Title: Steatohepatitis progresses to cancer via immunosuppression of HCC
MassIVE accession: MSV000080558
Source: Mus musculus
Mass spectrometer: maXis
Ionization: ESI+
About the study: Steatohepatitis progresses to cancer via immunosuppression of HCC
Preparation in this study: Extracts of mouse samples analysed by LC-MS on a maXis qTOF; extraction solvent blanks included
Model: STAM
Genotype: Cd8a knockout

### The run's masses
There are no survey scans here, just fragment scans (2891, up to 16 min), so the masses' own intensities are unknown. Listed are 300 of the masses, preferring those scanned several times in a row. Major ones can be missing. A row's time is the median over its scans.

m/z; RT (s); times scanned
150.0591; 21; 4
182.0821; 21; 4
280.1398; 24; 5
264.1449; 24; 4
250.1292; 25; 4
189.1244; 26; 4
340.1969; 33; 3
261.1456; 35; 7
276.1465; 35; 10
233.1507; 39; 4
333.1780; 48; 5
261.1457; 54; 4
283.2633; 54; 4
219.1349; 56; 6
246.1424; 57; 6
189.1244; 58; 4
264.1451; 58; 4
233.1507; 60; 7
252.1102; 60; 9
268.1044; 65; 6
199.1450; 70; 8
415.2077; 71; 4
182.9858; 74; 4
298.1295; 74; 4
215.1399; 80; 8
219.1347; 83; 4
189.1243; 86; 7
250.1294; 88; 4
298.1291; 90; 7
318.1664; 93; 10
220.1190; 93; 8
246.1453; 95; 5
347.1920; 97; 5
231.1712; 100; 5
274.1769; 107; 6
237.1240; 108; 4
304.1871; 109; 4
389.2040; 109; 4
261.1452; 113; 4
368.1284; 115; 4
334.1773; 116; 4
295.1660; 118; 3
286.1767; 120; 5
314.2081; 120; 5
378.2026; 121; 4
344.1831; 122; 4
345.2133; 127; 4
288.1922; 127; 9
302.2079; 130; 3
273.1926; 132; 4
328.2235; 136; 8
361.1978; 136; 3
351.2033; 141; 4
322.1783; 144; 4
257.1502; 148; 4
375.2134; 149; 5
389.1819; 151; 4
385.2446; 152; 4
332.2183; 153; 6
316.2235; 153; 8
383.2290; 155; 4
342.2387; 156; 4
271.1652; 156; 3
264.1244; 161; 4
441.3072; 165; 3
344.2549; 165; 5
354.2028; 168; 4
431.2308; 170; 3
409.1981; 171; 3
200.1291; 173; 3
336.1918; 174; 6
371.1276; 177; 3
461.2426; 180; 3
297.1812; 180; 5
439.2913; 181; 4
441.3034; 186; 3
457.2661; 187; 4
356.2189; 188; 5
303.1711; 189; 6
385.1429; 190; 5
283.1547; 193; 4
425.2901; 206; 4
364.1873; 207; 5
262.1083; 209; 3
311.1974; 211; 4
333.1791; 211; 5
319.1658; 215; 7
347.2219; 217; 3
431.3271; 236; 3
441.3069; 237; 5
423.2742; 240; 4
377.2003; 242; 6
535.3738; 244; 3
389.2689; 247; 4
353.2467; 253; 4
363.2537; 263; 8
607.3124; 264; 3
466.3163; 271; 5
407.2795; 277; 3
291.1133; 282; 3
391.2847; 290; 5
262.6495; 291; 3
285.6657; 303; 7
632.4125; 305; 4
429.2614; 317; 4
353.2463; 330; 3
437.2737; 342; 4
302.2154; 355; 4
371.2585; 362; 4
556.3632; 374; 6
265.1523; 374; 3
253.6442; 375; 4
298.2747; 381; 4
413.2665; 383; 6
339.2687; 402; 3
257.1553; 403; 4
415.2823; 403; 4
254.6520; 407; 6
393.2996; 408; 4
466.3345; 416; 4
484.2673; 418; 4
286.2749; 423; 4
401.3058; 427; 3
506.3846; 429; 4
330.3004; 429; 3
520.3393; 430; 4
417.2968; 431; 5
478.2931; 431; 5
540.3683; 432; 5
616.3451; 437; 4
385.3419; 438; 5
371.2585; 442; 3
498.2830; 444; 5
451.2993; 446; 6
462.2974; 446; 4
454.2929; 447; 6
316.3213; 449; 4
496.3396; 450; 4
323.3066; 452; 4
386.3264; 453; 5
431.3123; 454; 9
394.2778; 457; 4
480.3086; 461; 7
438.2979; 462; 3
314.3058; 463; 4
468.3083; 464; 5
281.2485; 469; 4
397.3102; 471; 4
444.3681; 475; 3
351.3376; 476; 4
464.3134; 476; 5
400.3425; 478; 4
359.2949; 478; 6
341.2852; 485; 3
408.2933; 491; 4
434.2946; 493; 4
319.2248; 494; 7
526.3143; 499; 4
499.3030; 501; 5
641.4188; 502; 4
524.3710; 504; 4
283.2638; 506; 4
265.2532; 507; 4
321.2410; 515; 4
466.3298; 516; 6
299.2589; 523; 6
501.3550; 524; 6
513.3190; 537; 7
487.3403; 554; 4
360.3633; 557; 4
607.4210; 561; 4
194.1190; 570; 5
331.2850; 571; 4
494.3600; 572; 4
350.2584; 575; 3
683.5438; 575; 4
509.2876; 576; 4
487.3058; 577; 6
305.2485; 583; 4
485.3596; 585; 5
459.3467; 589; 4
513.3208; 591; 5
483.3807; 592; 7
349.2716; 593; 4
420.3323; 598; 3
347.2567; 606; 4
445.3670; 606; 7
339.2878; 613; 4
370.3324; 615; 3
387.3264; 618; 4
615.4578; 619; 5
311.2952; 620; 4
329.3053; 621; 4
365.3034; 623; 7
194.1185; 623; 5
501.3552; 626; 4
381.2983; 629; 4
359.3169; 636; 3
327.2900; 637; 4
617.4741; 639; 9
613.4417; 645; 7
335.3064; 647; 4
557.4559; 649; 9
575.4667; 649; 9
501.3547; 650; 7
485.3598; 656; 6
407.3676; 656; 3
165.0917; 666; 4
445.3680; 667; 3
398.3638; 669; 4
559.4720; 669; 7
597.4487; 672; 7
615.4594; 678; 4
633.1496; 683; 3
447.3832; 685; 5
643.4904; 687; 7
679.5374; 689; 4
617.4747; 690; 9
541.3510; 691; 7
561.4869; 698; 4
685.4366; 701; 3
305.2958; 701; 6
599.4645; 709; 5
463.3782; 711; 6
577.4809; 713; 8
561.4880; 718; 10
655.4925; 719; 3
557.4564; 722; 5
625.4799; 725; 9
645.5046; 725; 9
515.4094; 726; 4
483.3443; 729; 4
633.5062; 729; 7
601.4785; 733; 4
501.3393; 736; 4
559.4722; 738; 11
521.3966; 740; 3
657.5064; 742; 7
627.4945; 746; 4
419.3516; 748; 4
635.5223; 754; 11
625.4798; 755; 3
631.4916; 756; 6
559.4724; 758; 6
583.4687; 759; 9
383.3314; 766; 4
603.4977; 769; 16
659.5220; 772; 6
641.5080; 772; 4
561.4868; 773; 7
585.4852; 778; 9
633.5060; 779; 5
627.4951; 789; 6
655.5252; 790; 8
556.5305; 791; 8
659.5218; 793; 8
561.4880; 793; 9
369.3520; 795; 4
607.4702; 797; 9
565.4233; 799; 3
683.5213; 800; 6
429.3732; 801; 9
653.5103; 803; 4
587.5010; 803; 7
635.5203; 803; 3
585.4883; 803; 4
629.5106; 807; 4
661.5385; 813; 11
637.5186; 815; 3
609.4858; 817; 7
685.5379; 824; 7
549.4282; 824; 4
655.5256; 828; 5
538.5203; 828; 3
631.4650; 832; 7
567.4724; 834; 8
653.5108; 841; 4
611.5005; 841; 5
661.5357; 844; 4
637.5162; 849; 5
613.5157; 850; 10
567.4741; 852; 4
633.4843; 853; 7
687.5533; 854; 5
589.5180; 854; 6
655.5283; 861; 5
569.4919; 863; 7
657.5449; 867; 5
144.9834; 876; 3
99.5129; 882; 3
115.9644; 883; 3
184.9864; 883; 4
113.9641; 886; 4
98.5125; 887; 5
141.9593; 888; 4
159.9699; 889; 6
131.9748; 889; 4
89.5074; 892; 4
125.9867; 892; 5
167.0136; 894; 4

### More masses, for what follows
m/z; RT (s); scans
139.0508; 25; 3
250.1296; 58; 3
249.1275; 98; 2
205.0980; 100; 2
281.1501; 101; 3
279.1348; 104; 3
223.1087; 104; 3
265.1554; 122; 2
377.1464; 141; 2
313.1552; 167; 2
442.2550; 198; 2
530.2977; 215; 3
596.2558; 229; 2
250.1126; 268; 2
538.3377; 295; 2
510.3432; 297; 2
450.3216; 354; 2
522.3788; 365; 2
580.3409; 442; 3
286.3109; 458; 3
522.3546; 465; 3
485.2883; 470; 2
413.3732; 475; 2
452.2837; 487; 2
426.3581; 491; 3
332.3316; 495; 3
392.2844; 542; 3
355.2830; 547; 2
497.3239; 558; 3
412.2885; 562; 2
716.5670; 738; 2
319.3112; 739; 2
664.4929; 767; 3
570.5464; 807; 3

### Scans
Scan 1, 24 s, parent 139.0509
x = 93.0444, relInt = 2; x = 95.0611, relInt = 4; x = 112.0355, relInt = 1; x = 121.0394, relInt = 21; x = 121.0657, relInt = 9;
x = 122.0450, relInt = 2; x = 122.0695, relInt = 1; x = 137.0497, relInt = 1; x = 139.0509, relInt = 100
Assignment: Likely Urocanic acid, O=C(O)C=Cc1cnc[nH]1 (C6H6N2O2, [M+H]+). Likely class: Azoles.
Assigned peaks: 139.0509 C6H7N2O2+ (precursor) | 121.0394 C6H5N2O+ (H2O lost) | 95.0611 C5H7N2+ (CO2 lost) | 93.0444 C5H5N2+ (CH2O2 lost)
Candidates for C6H6N2O2 [M+H]+, with the chance of each: 0.77 Urocanic acid, O=C(O)C=Cc1cnc[nH]1 | 0.05 2-(1H-pyrimidin-6-ylidene)acetic acid, O=C(O)C=C1C=CN=CN1 | 0.18 none of these

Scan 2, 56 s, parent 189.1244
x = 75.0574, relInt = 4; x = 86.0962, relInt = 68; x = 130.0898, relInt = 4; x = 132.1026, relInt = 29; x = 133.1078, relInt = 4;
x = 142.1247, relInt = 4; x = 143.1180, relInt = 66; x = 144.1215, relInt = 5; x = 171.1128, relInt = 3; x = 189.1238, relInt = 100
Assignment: C8H16N2O3, [M+H]+: Gly-Leu or an isomer (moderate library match). C(C(C)C)C(NC(=O)CN)C(=O)O Ambiguous: Gly-Ile (CCC(C)C(NC(=O)CN)C(=O)O) fits too. Belongs to Carboxylic acids and derivatives.
Assigned peaks: 189.1238 C8H17N2O3+ (precursor) | 171.1128 C8H15N2O2+ (H2O lost) | 143.1180 C7H15N2O+ (CH2O2 lost) | 132.1026 C6H14NO2+ (C2H3NO lost) | 86.0962 C5H12N+

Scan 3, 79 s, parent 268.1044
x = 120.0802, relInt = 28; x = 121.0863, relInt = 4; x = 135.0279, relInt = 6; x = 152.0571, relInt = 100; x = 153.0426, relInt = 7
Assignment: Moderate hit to 2'-Deoxyguanosine, N=c1nc(O)c2ncn(C3CC(O)C(CO)O3)c2[nH]1; C10H13N5O4 as [M+H]+. The formula is firmer than the structure. Class: Nucleosides, nucleotides, and analogues > Purine nucleosides.
Assigned peaks: 152.0571 C5H6N5O+

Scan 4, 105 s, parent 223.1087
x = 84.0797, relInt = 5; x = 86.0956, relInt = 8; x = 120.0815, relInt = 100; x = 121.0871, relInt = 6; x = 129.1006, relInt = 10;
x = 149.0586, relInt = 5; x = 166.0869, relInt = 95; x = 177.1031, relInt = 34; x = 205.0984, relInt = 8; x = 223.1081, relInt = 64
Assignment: Formula C11H14N2O3, ion [M+H]+. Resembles Glycyl-L-phenylalanine (NCC(=O)NC(Cc1ccccc1)C(=O)O) but not peak for peak; possibly an isomer.
Assigned peaks: 223.1081 C11H15N2O3+ (precursor) | 205.0984 C11H13N2O2+ (H2O lost) | 177.1031 C10H13N2O+ (CH2O2 lost) | 166.0869 C9H12NO2+ (C2H3NO lost) | 149.0586 C9H9O2+ (C2H6N2O lost) | 120.0815 C8H10N+

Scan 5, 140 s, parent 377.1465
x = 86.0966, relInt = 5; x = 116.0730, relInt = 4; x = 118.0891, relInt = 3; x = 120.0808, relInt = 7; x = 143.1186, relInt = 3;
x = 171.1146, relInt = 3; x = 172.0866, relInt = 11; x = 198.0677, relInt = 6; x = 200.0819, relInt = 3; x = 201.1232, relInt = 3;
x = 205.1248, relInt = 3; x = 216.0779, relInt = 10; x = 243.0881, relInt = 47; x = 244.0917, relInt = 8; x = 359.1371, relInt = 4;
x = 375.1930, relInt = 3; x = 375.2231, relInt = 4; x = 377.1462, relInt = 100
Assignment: Likely Riboflavin, Cc1cc2nc3c(=O)[nH]c(=O)nc-3n(CC(O)C(O)C(O)CO)c2cc1C (C17H20N4O6, [M+H]+). Likely class: Pteridines and derivatives.
Assigned peaks: 377.1462 C17H21N4O6+ (precursor) | 359.1371 C17H19N4O5+ (H2O lost) | 216.0779 C11H10N3O2+ | 205.1248 C13H17O2+ | 201.1232 C9H17N2O3+ | 200.0819 C11H10N3O+ | 198.0677 C11H8N3O+ | 172.0866 C10H10N3+ | 171.1146 C8H15N2O2+ | 143.1186 C7H15N2O+ | 120.0808 C8H10N+ | 86.0966 C5H12N+
Candidates for C17H20N4O6 [M+H]+, with the chance of each: 0.87 Riboflavin, Cc1cc2nc3c(=O)[nH]c(=O)nc-3n(CC(O)C(O)C(O)CO)c2cc1C | 0.13 none of these

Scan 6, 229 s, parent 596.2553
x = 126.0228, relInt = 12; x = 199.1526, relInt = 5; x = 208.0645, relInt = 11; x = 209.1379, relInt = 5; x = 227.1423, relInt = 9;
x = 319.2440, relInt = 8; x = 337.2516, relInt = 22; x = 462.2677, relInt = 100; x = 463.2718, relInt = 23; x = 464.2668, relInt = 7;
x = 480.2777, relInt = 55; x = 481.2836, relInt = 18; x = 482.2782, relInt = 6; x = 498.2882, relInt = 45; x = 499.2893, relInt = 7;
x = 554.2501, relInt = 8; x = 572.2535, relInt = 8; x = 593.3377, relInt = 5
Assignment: [M+H]+ of C26H45NO10S2; a weak lead is 3-Sulfocholyltaurine, CC(CCC(=O)NCCS(=O)(=O)O)C1CCC2C3C(O)CC4CC(OS(=O)(=O)O)CCC4(C)C3CC(O)C12C or something close to it.
Assigned peaks: 554.2501 C24H44NO9S2+ (C2H2O lost) | 498.2882 C26H44NO6S+ (H2O4S lost) | 337.2516 C24H33O+ | 227.1423 C16H19O+ | 208.0645 C7H14NO4S+ | 199.1526 C12H23S+ | 126.0228 C2H8NO3S+
Candidates for C26H45NO10S2 [M+H]+, with the chance of each: 0.32 3-Sulfocholyltaurine, CC(CCC(=O)NCCS(=O)(=O)O)C1CCC2C3C(O)CC4CC(OS(=O)(=O)O)CCC4(C)C3CC(O)C12C | 0.07 CC(CCC(=O)NCCS(=O)(=O)O)C1CCC2C3C(OS(=O)(=O)O)CC4CC(O)CCC4(C)C3CC(O)C12C | 0.03 CC(CCC(=O)NCCS(=O)(=O)O)C1CCC2C3C(OS(=O)(=O)O)C(O)C4CC(O)CCC4(C)C3CCC12C | 0.58 none of these

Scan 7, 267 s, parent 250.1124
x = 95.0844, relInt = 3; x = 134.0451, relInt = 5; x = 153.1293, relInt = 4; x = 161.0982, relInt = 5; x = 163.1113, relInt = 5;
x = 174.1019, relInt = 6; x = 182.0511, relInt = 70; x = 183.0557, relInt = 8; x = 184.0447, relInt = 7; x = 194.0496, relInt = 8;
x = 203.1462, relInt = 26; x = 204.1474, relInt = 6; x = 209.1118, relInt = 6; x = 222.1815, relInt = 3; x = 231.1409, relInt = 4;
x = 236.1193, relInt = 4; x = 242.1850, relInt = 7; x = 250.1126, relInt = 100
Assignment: Tentatively N-(3-methylbut-2-enyl)-2-methylsulfanyl-7H-purin-6-amine, CSc1nc(NCC=C(C)C)c2[nH]cnc2n1 (C11H15N5S, [M+H]+).
Assigned peaks: 250.1126 C11H16N5S+ (precursor) | 194.0496 C7H8N5S+ (C4H8 lost) | 182.0511 C6H8N5S+ (C5H8 lost) | 174.1019 C10H12N3+ (CH4N2S lost) | 134.0451 C5H4N5+ | 95.0844 C7H11+
Candidates for C11H15N5S [M+H]+, with the chance of each: 0.55 N-(3-methylbut-2-enyl)-2-methylsulfanyl-7H-purin-6-amine, CSc1nc(NCC=C(C)C)c2[nH]cnc2n1 | 0.45 none of these

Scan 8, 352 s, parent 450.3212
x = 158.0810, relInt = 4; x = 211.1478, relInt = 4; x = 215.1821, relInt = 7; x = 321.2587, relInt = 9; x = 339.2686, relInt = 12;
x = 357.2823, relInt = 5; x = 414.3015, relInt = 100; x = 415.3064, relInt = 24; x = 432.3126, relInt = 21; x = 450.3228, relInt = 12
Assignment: C26H43NO5, [M+H]+: Glycoursodeoxycholic acid or an isomer (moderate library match). CC(CCC(=O)NCC(=O)O)C1CCC2C3C(O)CC4CC(O)CCC4(C)C3CCC12C The isomer Glycohyodeoxycholic acid (CC(CCC(=O)NCC(=O)O)C1CCC2C3CC(O)C4CC(O)CCC4(C)C3CCC12C) fits about as well. Class: Lipids and lipid-like molecules > Steroids and steroid derivatives.
Assigned peaks: 450.3228 C26H44NO5+ (precursor) | 432.3126 C26H42NO4+ (H2O lost) | 414.3015 C26H40NO3+ (2 H2O lost) | 339.2686 C24H35O+ | 321.2587 C24H33+ | 215.1821 C16H23+ | 211.1478 C16H19+ | 158.0810 C7H12NO3+

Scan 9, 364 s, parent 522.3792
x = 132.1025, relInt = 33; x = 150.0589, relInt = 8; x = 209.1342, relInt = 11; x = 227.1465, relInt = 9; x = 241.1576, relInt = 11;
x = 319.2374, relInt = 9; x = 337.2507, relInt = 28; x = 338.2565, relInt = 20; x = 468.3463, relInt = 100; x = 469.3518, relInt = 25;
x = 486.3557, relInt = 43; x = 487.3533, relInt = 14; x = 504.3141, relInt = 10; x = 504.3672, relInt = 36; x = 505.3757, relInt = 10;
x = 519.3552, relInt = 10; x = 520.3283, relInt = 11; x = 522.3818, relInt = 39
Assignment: [M+H]+ of C30H51NO6; probably Leucocholic acid, CC(C)CC(NC(=O)CCC(C)C1CCC2C3C(O)CC4CC(O)CCC4(C)C3CC(O)C12C)C(=O)O or a near isomer. Likely class: Steroids and steroid derivatives.
Assigned peaks: 522.3818 C30H52NO6+ (precursor) | 504.3672 C30H50NO5+ (H2O lost) | 486.3557 C30H48NO4+ (2 H2O lost) | 468.3463 C30H46NO3+ (3 H2O lost) | 338.2565 C16H36NO6+ | 241.1576 C17H21O+ | 209.1342 C16H17+ | 132.1025 C6H14NO2+
Candidates for C30H51NO6 [M+H]+, with the chance of each: 0.31 Leucocholic acid, CC(C)CC(NC(=O)CCC(C)C1CCC2C3C(O)CC4CC(O)CCC4(C)C3CC(O)C12C)C(=O)O | 0.09 Ile-CA, CCC(C)C(NC(=O)CCC(C)C1CCC2C3C(O)CC4CC(O)CCC4(C)C3CC(O)C12C)C(=O)O | 0.07 CC(CCC(=O)NCCCCCC(=O)O)C1CCC2C3C(O)CC4CC(O)CCC4(C)C3CC(O)C12C | 0.53 none of these

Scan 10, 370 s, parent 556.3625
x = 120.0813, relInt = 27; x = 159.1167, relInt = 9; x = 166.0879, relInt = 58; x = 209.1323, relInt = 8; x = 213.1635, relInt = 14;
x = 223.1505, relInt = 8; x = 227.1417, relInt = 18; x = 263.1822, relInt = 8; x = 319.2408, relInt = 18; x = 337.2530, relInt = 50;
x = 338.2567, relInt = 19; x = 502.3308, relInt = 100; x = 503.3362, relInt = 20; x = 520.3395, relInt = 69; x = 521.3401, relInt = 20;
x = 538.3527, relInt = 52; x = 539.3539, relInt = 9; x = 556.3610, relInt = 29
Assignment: [M+H]+ of C33H49NO6. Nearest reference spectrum Phe-CA, C(CC(=O)NC(Cc1ccccc1)C(=O)O)C(C)C1CCC2C3C(O)CC4CC(O)CCC4(C)C3CC(O)C12C; the fit is partial, so an isomer is as likely. Alternative with the same formula: Phe-gMCA (CC(CCC(=O)NC(Cc1ccccc1)C(=O)O)C1CCC2C3C(O)C(O)C4CC(O)CCC4(C)C3CCC12C).
Assigned peaks: 556.3610 C33H50NO6+ (precursor) | 520.3395 C33H46NO4+ (2 H2O lost) | 502.3308 C33H44NO3+ (3 H2O lost) | 337.2530 C24H33O+ | 319.2408 C24H31+ | 227.1417 C16H19O+ | 223.1505 C17H19+ | 213.1635 C16H21+ | 209.1323 C16H17+ | 166.0879 C9H12NO2+ | 159.1167 C12H15+ | 120.0813 C8H10N+

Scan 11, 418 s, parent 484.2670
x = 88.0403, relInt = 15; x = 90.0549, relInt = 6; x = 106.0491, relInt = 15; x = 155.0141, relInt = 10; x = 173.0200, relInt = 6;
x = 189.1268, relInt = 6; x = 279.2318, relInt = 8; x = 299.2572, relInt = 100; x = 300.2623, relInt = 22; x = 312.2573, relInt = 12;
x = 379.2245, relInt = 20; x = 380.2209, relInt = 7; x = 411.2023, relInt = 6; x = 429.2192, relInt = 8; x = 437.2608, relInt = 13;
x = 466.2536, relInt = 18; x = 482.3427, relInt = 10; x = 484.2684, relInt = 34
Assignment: A weak lead: LPS 15:0, C21H42NO9P, [M+H]+.
Assigned peaks: 484.2684 C21H43NO9P+ (precursor) | 466.2536 C21H41NO8P+ (H2O lost) | 380.2209 C17H35NO6P+ | 379.2245 C18H36O6P+ | 299.2572 C18H35O3+ | 279.2318 C18H31O2+ | 189.1268 C13H17O+ | 173.0200 C3H10O6P+ | 106.0491 C3H8NO3+ | 90.0549 C3H8NO2+ | 88.0403 C3H6NO2+

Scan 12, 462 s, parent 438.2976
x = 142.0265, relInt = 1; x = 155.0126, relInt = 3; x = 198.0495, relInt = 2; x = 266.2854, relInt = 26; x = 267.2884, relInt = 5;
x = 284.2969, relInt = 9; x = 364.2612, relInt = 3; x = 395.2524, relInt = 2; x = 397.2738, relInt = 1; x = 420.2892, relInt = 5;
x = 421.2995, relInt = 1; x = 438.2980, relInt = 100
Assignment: C21H44NO6P, [M+H]+: LPE O-16:1 or an isomer (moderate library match). Double-bond position and branching are not determined. (ether lysophosphatidylethanolamine).
Assigned peaks: 438.2980 C21H45NO6P+ (precursor) | 420.2892 C21H43NO5P+ (H2O lost) | 364.2612 C18H39NO4P+ (C3H6O2 lost) | 284.2969 C18H38NO+ | 266.2854 C18H36N+ | 142.0265 C2H9NO4P+

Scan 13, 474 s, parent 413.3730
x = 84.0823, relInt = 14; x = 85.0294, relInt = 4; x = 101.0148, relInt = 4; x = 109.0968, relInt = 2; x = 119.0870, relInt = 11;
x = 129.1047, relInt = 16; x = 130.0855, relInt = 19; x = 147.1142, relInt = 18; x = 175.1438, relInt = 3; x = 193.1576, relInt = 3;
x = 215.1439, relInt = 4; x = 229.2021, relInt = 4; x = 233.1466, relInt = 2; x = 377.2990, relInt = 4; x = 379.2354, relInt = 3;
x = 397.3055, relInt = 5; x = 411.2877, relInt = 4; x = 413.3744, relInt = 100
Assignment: [M+H]+ of C24H48N2O3; a weak lead is Lys-C18:0, CCCCCCCCCCCCCCCCCC(=O)NC(CCCCN)C(=O)O or something close to it. Likely class: Carboxylic acids and derivatives.
Assigned peaks: 413.3744 C24H49N2O3+ (precursor) | 215.1439 C15H19O+ | 193.1576 C13H21O+ | 175.1438 C8H19N2O2+ | 147.1142 C6H15N2O2+ | 130.0855 C6H12NO2+ | 119.0870 C9H11+ | 85.0294 C4H5O2+ | 84.0823 C5H10N+
Candidates for C24H48N2O3 [M+H]+, with the chance of each: 0.22 Lys-C18:0, CCCCCCCCCCCCCCCCCC(=O)NC(CCCCN)C(=O)O | 0.17 2-amino-6-(octadecanoylamino)hexanoic acid, CCCCCCCCCCCCCCCCCC(=O)NCCCCC(N)C(=O)O | 0.61 none of these

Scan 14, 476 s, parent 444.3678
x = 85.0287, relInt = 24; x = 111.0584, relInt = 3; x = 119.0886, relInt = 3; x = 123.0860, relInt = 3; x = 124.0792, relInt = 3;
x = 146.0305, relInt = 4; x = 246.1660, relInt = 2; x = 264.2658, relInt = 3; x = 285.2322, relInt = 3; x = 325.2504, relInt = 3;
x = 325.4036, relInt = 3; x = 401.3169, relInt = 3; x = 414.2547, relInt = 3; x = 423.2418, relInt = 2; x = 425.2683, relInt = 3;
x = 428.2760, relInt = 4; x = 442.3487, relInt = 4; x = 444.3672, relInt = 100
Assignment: Level 3: CAR 18:0;O | C25H49NO5 | [M+H]+.
Assigned peaks: 444.3672 C25H50NO5+ (precursor) | 85.0287 C4H5O2+

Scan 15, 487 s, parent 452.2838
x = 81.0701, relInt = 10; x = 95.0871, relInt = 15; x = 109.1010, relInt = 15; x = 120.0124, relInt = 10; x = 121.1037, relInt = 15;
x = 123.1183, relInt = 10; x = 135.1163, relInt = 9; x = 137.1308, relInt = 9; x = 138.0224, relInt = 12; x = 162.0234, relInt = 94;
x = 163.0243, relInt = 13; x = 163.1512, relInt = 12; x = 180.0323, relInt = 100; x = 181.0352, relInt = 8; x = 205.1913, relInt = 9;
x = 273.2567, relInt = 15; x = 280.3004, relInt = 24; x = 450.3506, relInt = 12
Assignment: Tentatively CC(=O)NC(CS(=O)CC=C(C)CCC=C(C)CCC=C(C)CCC=C(C)C)C(=O)O (C25H41NO4S, [M+H]+).
Assigned peaks: 280.3004 C19H38N+ | 273.2567 C20H33+ | 180.0323 C5H10NO4S+ | 162.0234 C5H8NO3S+ | 138.0224 C3H8NO3S+ | 135.1163 C10H15+ | 123.1183 C9H15+ | 120.0124 C3H6NO2S+ | 109.1010 C8H13+ | 95.0871 C7H11+ | 81.0701 C6H9+
Candidates for C25H41NO4S [M+H]+, with the chance of each: 0.53 CC(=O)NC(CS(=O)CC=C(C)CCC=C(C)CCC=C(C)CCC=C(C)C)C(=O)O | 0.47 none of these

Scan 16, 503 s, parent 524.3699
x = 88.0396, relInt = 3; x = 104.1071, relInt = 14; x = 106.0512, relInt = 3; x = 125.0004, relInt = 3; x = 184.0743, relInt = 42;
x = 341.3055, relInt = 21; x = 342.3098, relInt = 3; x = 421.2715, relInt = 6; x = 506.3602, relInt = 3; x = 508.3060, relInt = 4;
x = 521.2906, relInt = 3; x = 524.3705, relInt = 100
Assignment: Lipid: LPC 18:0 (C26H54NO7P, [M+H]+).
Assigned peaks: 524.3705 C26H55NO7P+ (precursor) | 506.3602 C26H53NO6P+ (H2O lost) | 421.2715 C21H42O6P+ | 341.3055 C21H41O3+ | 125.0004 C2H6O4P+ | 106.0512 C3H8NO3+ | 104.1071 C5H14NO+ | 88.0396 C3H6NO2+

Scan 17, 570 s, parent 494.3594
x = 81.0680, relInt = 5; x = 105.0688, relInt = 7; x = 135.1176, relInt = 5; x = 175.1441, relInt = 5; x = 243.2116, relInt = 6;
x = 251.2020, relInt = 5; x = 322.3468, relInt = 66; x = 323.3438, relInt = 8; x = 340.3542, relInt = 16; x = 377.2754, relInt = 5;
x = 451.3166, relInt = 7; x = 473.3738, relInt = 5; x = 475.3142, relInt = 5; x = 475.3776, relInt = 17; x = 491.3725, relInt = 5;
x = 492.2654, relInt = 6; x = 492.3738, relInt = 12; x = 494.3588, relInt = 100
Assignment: Probably LPE O-20:1, C25H52NO6P, as [M+H]+.
Assigned peaks: 494.3588 C25H53NO6P+ (precursor) | 451.3166 C23H48O6P+ (C2H5N lost) | 322.3468 C22H44N+ | 251.2020 C16H27O2+ | 243.2116 C18H27+ | 135.1176 C10H15+ | 105.0688 C8H9+

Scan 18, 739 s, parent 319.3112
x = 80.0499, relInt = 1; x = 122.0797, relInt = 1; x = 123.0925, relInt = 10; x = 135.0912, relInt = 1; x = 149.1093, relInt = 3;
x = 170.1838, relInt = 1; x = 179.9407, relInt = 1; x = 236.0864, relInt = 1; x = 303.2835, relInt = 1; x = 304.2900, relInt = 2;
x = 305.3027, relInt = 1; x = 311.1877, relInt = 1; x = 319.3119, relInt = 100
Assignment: [M]+ of C21H39N2; a weak lead is N,N-dimethyl-1-tetradecylpyridin-1-ium-4-amine, CCCCCCCCCCCCCC[n+]1ccc(N(C)C)cc1 or something close to it.
Assigned peaks: 319.3119 C21H39N2+ (precursor) | 149.1093 C9H13N2+ | 135.0912 C8H11N2+ | 123.0925 C7H11N2+ | 80.0499 C5H6N+

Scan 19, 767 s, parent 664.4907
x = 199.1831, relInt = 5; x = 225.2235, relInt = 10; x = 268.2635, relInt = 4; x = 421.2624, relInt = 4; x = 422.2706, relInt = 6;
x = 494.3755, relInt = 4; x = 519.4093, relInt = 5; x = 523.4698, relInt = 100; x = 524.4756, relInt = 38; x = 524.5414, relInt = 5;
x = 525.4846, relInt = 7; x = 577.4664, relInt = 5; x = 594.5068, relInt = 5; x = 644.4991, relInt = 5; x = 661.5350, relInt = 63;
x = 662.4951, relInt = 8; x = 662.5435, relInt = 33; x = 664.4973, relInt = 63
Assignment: Lipid: PE 30:0 (C35H70NO8P, [M+H]+).
Assigned peaks: 664.4973 C35H71NO8P+ (precursor) | 524.5414 C34H70NO2+ | 523.4698 C33H63O4+ | 519.4093 C32H55O5+ | 422.2706 C20H41NO6P+ | 268.2635 C17H34NO+ | 225.2235 C15H29O+

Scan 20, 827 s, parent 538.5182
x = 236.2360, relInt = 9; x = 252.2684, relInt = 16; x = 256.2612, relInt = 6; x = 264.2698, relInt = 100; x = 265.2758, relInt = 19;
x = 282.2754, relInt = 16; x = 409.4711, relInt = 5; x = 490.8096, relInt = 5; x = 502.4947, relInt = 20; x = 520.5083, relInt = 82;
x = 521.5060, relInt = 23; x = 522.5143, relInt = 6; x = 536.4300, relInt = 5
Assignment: C34H67NO3, [M+H]+: Cer 18:1;O2/16:0 or an isomer (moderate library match). Class: ceramide.
Assigned peaks: 520.5083 C34H66NO2+ (H2O lost) | 502.4947 C34H64NO+ (2 H2O lost) | 264.2698 C18H34N+ | 252.2684 C17H34N+

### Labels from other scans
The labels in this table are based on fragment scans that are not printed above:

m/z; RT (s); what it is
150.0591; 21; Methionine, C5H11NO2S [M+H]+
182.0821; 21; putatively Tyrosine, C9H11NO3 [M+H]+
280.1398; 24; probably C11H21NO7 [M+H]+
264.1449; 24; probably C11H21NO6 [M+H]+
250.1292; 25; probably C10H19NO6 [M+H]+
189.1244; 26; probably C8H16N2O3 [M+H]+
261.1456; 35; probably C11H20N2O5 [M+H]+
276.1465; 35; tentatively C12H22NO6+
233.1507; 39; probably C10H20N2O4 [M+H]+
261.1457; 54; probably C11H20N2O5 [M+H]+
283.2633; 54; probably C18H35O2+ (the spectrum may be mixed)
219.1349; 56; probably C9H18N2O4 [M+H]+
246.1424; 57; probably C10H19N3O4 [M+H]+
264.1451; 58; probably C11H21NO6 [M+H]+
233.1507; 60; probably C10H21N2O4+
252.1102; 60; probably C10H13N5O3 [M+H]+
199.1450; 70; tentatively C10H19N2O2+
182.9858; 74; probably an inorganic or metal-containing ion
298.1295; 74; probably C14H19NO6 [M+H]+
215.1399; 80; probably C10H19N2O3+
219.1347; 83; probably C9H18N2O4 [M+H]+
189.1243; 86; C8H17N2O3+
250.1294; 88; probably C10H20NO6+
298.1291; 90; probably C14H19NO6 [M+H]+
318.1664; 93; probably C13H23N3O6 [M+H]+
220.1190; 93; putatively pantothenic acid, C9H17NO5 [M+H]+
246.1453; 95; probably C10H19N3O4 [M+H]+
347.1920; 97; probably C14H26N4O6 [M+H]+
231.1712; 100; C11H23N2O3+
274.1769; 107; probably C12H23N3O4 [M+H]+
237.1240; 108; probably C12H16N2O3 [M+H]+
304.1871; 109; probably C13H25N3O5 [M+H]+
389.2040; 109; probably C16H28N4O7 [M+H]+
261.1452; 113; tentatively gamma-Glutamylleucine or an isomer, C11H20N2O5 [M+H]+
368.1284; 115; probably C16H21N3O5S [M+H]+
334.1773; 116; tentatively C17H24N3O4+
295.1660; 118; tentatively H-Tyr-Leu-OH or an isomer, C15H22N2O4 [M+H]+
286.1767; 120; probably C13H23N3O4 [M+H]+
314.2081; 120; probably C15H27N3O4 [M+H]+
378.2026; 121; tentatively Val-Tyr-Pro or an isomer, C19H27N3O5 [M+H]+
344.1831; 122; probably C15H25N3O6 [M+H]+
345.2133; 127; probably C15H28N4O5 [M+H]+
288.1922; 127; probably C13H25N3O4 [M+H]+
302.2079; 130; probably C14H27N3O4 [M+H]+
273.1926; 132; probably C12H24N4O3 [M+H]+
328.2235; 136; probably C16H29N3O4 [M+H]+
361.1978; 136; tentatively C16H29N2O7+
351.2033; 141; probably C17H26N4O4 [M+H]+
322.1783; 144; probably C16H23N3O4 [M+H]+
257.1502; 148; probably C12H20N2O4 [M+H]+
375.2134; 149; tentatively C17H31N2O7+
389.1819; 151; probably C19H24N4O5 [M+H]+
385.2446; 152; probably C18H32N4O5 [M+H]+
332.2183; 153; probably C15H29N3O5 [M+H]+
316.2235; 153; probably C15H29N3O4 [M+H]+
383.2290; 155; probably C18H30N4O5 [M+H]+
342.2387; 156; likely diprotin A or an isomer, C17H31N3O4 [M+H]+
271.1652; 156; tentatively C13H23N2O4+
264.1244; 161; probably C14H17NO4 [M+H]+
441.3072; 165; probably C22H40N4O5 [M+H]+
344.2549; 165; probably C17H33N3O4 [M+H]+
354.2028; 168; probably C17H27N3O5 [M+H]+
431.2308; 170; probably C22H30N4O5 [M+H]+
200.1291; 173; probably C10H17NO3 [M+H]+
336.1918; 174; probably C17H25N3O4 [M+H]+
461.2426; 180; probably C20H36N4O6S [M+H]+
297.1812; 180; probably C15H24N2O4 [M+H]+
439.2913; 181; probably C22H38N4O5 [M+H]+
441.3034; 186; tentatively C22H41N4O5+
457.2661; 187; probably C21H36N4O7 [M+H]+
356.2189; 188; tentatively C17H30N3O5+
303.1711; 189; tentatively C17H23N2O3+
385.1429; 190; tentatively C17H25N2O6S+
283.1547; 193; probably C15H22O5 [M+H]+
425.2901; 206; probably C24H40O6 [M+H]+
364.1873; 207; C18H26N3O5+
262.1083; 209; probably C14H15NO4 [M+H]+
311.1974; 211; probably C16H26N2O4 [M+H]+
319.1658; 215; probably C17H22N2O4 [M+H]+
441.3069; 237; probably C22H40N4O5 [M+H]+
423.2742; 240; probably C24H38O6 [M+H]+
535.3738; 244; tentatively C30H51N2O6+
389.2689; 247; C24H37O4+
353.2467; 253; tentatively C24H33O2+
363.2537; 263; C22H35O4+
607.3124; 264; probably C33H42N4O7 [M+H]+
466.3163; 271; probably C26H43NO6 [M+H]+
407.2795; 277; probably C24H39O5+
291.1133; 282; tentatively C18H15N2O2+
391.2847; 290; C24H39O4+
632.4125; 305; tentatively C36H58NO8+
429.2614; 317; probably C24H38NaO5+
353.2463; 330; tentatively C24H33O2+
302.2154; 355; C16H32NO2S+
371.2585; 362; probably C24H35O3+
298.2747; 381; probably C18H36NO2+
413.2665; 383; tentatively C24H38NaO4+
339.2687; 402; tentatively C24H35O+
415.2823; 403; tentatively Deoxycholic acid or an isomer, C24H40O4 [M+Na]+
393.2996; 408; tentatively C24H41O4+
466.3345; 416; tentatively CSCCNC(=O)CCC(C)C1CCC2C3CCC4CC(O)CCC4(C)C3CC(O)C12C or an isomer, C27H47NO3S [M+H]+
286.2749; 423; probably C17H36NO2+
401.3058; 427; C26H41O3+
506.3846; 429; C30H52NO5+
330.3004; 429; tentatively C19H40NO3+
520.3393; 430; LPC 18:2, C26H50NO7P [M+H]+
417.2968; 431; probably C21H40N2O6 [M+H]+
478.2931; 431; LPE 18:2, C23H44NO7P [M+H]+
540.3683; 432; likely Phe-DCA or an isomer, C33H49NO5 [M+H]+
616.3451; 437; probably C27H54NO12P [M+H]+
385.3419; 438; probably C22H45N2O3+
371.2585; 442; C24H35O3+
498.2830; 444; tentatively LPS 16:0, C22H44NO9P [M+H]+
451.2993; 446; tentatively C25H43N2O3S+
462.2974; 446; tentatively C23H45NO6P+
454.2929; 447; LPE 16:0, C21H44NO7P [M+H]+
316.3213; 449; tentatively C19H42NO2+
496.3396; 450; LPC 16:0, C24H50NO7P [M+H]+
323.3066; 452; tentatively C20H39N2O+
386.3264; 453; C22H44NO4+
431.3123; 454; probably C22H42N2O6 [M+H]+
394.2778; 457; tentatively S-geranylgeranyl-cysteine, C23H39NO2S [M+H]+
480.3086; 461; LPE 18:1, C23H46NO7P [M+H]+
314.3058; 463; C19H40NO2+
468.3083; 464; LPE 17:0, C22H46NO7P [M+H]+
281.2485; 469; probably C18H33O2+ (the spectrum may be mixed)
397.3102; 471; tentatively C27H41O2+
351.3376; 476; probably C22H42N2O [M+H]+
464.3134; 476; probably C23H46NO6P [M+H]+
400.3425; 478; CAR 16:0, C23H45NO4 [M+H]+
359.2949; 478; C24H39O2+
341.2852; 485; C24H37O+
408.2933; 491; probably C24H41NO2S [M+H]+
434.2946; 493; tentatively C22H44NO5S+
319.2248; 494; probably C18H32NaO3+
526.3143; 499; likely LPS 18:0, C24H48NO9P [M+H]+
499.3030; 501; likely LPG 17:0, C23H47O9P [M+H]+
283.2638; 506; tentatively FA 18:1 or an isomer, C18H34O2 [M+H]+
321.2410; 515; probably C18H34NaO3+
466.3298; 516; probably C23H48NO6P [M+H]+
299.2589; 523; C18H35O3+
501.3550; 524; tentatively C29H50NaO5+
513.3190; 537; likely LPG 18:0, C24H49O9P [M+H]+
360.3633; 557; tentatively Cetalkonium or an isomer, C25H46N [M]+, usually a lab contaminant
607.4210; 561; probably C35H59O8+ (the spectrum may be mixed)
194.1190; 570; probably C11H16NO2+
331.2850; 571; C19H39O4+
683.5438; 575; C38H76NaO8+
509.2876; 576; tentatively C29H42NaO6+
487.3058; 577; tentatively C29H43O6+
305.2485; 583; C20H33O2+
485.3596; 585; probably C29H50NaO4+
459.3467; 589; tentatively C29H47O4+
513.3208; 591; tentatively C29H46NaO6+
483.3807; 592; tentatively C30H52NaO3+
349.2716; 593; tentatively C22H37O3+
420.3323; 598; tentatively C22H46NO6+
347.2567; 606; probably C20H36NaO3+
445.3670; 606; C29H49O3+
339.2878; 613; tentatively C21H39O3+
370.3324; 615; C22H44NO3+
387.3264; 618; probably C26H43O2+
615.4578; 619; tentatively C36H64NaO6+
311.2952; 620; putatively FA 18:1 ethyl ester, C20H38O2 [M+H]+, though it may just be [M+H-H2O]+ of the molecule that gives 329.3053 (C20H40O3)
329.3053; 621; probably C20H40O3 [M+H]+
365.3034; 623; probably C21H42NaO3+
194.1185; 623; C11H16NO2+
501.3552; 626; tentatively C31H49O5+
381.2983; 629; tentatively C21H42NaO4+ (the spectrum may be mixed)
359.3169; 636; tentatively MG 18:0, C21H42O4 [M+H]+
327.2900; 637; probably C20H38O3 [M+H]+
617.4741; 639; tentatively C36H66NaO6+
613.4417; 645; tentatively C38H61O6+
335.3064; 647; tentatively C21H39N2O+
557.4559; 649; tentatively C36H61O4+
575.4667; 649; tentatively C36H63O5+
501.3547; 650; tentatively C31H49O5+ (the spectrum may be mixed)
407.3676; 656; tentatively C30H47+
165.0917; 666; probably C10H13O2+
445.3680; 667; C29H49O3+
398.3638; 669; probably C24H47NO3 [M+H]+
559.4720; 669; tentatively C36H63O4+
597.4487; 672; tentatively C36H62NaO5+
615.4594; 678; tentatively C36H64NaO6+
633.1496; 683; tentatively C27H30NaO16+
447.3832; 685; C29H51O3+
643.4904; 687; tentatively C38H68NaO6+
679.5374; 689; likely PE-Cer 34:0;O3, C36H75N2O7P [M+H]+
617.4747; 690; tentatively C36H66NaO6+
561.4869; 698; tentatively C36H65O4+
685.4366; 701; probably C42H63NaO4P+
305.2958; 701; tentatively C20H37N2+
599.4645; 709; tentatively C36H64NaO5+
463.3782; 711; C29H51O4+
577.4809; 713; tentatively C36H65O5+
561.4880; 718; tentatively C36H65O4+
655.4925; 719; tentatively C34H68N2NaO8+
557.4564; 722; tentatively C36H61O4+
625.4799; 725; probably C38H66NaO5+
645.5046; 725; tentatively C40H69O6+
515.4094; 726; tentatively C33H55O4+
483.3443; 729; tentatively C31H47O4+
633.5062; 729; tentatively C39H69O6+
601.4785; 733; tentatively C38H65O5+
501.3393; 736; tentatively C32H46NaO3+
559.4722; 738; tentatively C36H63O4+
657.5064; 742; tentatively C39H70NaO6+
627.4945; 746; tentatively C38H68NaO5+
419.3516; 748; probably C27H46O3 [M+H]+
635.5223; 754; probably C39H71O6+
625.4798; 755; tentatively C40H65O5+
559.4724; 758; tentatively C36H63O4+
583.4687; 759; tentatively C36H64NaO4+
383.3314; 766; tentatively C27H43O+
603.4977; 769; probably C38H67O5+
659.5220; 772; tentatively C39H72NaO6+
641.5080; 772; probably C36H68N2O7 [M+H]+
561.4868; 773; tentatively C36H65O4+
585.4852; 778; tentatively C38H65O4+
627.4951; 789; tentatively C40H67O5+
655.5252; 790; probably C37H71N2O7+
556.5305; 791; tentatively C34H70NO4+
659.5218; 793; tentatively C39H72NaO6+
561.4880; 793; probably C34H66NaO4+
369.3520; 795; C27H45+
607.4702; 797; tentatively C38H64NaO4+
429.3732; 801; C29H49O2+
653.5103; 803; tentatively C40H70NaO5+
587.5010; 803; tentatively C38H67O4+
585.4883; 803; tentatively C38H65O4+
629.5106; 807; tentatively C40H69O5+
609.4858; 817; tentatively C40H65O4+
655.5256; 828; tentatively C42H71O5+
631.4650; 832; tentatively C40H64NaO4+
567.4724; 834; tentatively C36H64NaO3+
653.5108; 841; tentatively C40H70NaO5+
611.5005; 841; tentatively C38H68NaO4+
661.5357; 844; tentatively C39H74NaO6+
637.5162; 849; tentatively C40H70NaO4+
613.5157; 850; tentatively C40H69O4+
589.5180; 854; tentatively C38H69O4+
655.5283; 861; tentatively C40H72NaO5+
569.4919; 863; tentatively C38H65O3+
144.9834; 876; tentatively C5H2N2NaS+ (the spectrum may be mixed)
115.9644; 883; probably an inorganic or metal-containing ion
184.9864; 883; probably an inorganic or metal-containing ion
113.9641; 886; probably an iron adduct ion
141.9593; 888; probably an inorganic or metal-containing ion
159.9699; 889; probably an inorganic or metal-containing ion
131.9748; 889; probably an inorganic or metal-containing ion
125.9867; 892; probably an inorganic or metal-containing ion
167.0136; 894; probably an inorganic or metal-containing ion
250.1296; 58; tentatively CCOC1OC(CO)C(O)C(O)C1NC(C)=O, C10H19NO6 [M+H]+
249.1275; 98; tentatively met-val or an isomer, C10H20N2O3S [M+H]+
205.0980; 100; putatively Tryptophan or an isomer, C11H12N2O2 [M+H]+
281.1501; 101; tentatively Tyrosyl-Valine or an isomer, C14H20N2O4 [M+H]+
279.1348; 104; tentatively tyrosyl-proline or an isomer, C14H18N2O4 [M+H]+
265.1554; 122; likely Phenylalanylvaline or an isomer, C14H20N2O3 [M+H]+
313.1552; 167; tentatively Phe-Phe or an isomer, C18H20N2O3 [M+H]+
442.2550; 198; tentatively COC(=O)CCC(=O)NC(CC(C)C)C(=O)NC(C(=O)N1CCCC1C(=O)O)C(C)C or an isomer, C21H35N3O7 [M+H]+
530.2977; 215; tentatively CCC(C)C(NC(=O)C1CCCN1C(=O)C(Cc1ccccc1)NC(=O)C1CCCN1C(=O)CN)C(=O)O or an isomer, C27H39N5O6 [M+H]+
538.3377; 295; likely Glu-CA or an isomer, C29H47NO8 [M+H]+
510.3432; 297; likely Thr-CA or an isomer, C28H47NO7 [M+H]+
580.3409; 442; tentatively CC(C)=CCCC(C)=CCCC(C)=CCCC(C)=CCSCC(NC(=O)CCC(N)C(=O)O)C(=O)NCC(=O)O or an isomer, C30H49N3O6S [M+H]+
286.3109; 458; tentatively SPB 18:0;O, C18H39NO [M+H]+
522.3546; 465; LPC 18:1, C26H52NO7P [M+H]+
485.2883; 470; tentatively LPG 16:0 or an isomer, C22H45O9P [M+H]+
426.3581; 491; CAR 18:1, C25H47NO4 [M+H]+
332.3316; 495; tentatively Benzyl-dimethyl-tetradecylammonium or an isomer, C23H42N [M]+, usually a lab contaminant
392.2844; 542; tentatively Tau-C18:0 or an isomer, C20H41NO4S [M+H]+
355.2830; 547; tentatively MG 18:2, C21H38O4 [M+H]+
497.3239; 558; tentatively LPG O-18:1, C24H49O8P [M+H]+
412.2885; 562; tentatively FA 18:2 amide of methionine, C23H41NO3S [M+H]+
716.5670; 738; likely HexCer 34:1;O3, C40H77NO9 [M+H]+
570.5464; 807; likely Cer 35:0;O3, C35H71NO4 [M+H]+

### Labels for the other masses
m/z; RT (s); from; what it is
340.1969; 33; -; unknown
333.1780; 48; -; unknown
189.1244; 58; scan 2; tentatively Gly-Leu or an isomer, C8H16N2O3 [M+H]+
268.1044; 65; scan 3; tentatively 2'-Deoxyguanosine or an isomer, C10H13N5O4 [M+H]+
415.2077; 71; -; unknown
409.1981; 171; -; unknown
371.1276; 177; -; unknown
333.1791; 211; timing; probably [M+Na]+ of the molecule that gives 311.1974 (C16H26N2O4)
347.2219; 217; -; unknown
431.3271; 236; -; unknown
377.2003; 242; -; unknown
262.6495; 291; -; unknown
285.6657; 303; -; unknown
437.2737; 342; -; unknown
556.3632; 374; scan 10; tentatively Phe-CA or an isomer, C33H49NO6 [M+H]+
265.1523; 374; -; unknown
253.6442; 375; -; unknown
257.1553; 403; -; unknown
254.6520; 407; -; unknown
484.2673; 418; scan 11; tentatively LPS 15:0, C21H42NO9P [M+H]+
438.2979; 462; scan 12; tentatively LPE O-16:1 or an isomer, C21H44NO6P [M+H]+
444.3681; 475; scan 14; CAR 18:0;O, C25H49NO5 [M+H]+
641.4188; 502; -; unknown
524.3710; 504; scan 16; LPC 18:0, C26H54NO7P [M+H]+
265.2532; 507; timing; probably [M+H-H2O]+ of the molecule that gives 283.2638 (tentatively FA 18:1 or an isomer)
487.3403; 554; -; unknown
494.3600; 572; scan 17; likely LPE O-20:1, C25H52NO6P [M+H]+
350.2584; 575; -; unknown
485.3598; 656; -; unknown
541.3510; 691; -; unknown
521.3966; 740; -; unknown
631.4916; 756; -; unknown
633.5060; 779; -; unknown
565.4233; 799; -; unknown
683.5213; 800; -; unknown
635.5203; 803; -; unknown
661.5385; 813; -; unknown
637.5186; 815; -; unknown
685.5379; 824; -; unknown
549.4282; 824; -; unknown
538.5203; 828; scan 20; tentatively Cer 18:1;O2/16:0 or an isomer, C34H67NO3 [M+H]+
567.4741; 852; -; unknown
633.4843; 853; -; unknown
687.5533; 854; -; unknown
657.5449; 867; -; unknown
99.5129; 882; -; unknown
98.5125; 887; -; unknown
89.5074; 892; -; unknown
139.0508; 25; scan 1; likely Urocanic acid, C6H6N2O2 [M+H]+
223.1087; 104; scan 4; tentatively Glycyl-L-phenylalanine or an isomer, C11H14N2O3 [M+H]+
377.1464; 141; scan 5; likely Riboflavin, C17H20N4O6 [M+H]+
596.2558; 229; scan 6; tentatively 3-Sulfocholyltaurine or an isomer, C26H45NO10S2 [M+H]+
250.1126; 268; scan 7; tentatively N-(3-methylbut-2-enyl)-2-methylsulfanyl-7H-purin-6-amine, C11H15N5S [M+H]+
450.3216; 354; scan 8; tentatively Glycoursodeoxycholic acid or an isomer, C26H43NO5 [M+H]+
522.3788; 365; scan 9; likely Leucocholic acid or an isomer, C30H51NO6 [M+H]+
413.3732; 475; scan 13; tentatively Lys-C18:0 or an isomer, C24H48N2O3 [M+H]+
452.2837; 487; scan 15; tentatively CC(=O)NC(CS(=O)CC=C(C)CCC=C(C)CCC=C(C)CCC=C(C)C)C(=O)O, C25H41NO4S [M+H]+
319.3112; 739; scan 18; tentatively N,N-dimethyl-1-tetradecylpyridin-1-ium-4-amine or an isomer, C21H39N2 [M]+, usually a lab contaminant
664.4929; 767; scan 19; PE 30:0, C35H70NO8P [M+H]+

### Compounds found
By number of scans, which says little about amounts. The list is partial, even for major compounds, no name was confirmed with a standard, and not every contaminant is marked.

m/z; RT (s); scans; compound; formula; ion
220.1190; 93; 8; putatively pantothenic acid; C9H17NO5; [M+H]+
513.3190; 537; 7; likely LPG 18:0; C24H49O9P; [M+H]+
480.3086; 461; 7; LPE 18:1; C23H46NO7P; [M+H]+
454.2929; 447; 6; LPE 16:0; C21H44NO7P; [M+H]+
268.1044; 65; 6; tentatively 2'-Deoxyguanosine or an isomer; C10H13N5O4; [M+H]+
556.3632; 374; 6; tentatively Phe-CA or an isomer; C33H49NO6; [M+H]+
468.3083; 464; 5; LPE 17:0; C22H46NO7P; [M+H]+
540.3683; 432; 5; likely Phe-DCA or an isomer; C33H49NO5; [M+H]+
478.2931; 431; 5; LPE 18:2; C23H44NO7P; [M+H]+
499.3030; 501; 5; likely LPG 17:0; C23H47O9P; [M+H]+
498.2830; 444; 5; tentatively LPS 16:0; C22H44NO9P; [M+H]+
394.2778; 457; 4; tentatively S-geranylgeranyl-cysteine; C23H39NO2S; [M+H]+
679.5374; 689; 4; likely PE-Cer 34:0;O3; C36H75N2O7P; [M+H]+
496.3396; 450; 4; LPC 16:0; C24H50NO7P; [M+H]+
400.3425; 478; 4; CAR 16:0; C23H45NO4; [M+H]+
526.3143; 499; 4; likely LPS 18:0; C24H48NO9P; [M+H]+
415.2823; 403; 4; tentatively Deoxycholic acid or an isomer; C24H40O4; [M+Na]+
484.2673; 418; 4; tentatively LPS 15:0; C21H42NO9P; [M+H]+
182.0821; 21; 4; putatively Tyrosine; C9H11NO3; [M+H]+
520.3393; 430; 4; LPC 18:2; C26H50NO7P; [M+H]+
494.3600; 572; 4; likely LPE O-20:1; C25H52NO6P; [M+H]+
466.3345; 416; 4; tentatively CSCCNC(=O)CCC(C)C1CCC2C3CCC4CC(O)CCC4(C)C3CC(O)C12C or an isomer; C27H47NO3S; [M+H]+
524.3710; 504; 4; LPC 18:0; C26H54NO7P; [M+H]+
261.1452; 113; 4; tentatively gamma-Glutamylleucine or an isomer; C11H20N2O5; [M+H]+
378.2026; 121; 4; tentatively Val-Tyr-Pro or an isomer; C19H27N3O5; [M+H]+
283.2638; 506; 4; tentatively FA 18:1 or an isomer; C18H34O2; [M+H]+
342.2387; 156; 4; likely diprotin A or an isomer; C17H31N3O4; [M+H]+
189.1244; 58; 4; tentatively Gly-Leu or an isomer; C8H16N2O3; [M+H]+
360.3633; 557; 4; tentatively Cetalkonium or an isomer, usually a lab contaminant; C25H46N; [M]+
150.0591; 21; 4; Methionine; C5H11NO2S; [M+H]+
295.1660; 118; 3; tentatively H-Tyr-Leu-OH or an isomer; C15H22N2O4; [M+H]+
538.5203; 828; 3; tentatively Cer 18:1;O2/16:0 or an isomer; C34H67NO3; [M+H]+
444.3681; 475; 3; CAR 18:0;O; C25H49NO5; [M+H]+
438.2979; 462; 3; tentatively LPE O-16:1 or an isomer; C21H44NO6P; [M+H]+
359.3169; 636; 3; tentatively MG 18:0; C21H42O4; [M+H]+
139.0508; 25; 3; likely Urocanic acid; C6H6N2O2; [M+H]+
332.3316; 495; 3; tentatively Benzyl-dimethyl-tetradecylammonium or an isomer, usually a lab contaminant; C23H42N; [M]+
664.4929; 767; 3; PE 30:0; C35H70NO8P; [M+H]+
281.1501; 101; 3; tentatively Tyrosyl-Valine or an isomer; C14H20N2O4; [M+H]+
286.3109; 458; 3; tentatively SPB 18:0;O; C18H39NO; [M+H]+
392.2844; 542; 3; tentatively Tau-C18:0 or an isomer; C20H41NO4S; [M+H]+
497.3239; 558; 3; tentatively LPG O-18:1; C24H49O8P; [M+H]+
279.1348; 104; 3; tentatively tyrosyl-proline or an isomer; C14H18N2O4; [M+H]+
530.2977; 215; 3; tentatively CCC(C)C(NC(=O)C1CCCN1C(=O)C(Cc1ccccc1)NC(=O)C1CCCN1C(=O)CN)C(=O)O or an isomer; C27H39N5O6; [M+H]+
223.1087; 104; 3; tentatively Glycyl-L-phenylalanine or an isomer; C11H14N2O3; [M+H]+
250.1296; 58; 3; tentatively CCOC1OC(CO)C(O)C(O)C1NC(C)=O; C10H19NO6; [M+H]+
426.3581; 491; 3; CAR 18:1; C25H47NO4; [M+H]+
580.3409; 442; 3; tentatively CC(C)=CCCC(C)=CCCC(C)=CCCC(C)=CCSCC(NC(=O)CCC(N)C(=O)O)C(=O)NCC(=O)O or an isomer; C30H49N3O6S; [M+H]+
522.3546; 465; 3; LPC 18:1; C26H52NO7P; [M+H]+
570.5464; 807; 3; likely Cer 35:0;O3; C35H71NO4; [M+H]+
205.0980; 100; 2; putatively Tryptophan or an isomer; C11H12N2O2; [M+H]+
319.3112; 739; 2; tentatively N,N-dimethyl-1-tetradecylpyridin-1-ium-4-amine or an isomer, usually a lab contaminant; C21H39N2; [M]+
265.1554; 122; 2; likely Phenylalanylvaline or an isomer; C14H20N2O3; [M+H]+
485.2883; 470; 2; tentatively LPG 16:0 or an isomer; C22H45O9P; [M+H]+
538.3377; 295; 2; likely Glu-CA or an isomer; C29H47NO8; [M+H]+
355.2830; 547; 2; tentatively MG 18:2; C21H38O4; [M+H]+
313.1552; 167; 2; tentatively Phe-Phe or an isomer; C18H20N2O3; [M+H]+
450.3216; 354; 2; tentatively Glycoursodeoxycholic acid or an isomer; C26H43NO5; [M+H]+
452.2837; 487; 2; tentatively CC(=O)NC(CS(=O)CC=C(C)CCC=C(C)CCC=C(C)CCC=C(C)C)C(=O)O; C25H41NO4S; [M+H]+
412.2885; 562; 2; tentatively FA 18:2 amide of methionine; C23H41NO3S; [M+H]+
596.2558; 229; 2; tentatively 3-Sulfocholyltaurine or an isomer; C26H45NO10S2; [M+H]+
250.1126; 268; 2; tentatively N-(3-methylbut-2-enyl)-2-methylsulfanyl-7H-purin-6-amine; C11H15N5S; [M+H]+
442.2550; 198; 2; tentatively COC(=O)CCC(=O)NC(CC(C)C)C(=O)NC(C(=O)N1CCCC1C(=O)O)C(C)C or an isomer; C21H35N3O7; [M+H]+
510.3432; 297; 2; likely Thr-CA or an isomer; C28H47NO7; [M+H]+
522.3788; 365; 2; likely Leucocholic acid or an isomer; C30H51NO6; [M+H]+
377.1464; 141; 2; likely Riboflavin; C17H20N4O6; [M+H]+
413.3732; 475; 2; tentatively Lys-C18:0 or an isomer; C24H48N2O3; [M+H]+
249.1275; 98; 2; tentatively met-val or an isomer; C10H20N2O3S; [M+H]+
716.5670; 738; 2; likely HexCer 34:1;O3; C40H77NO9; [M+H]+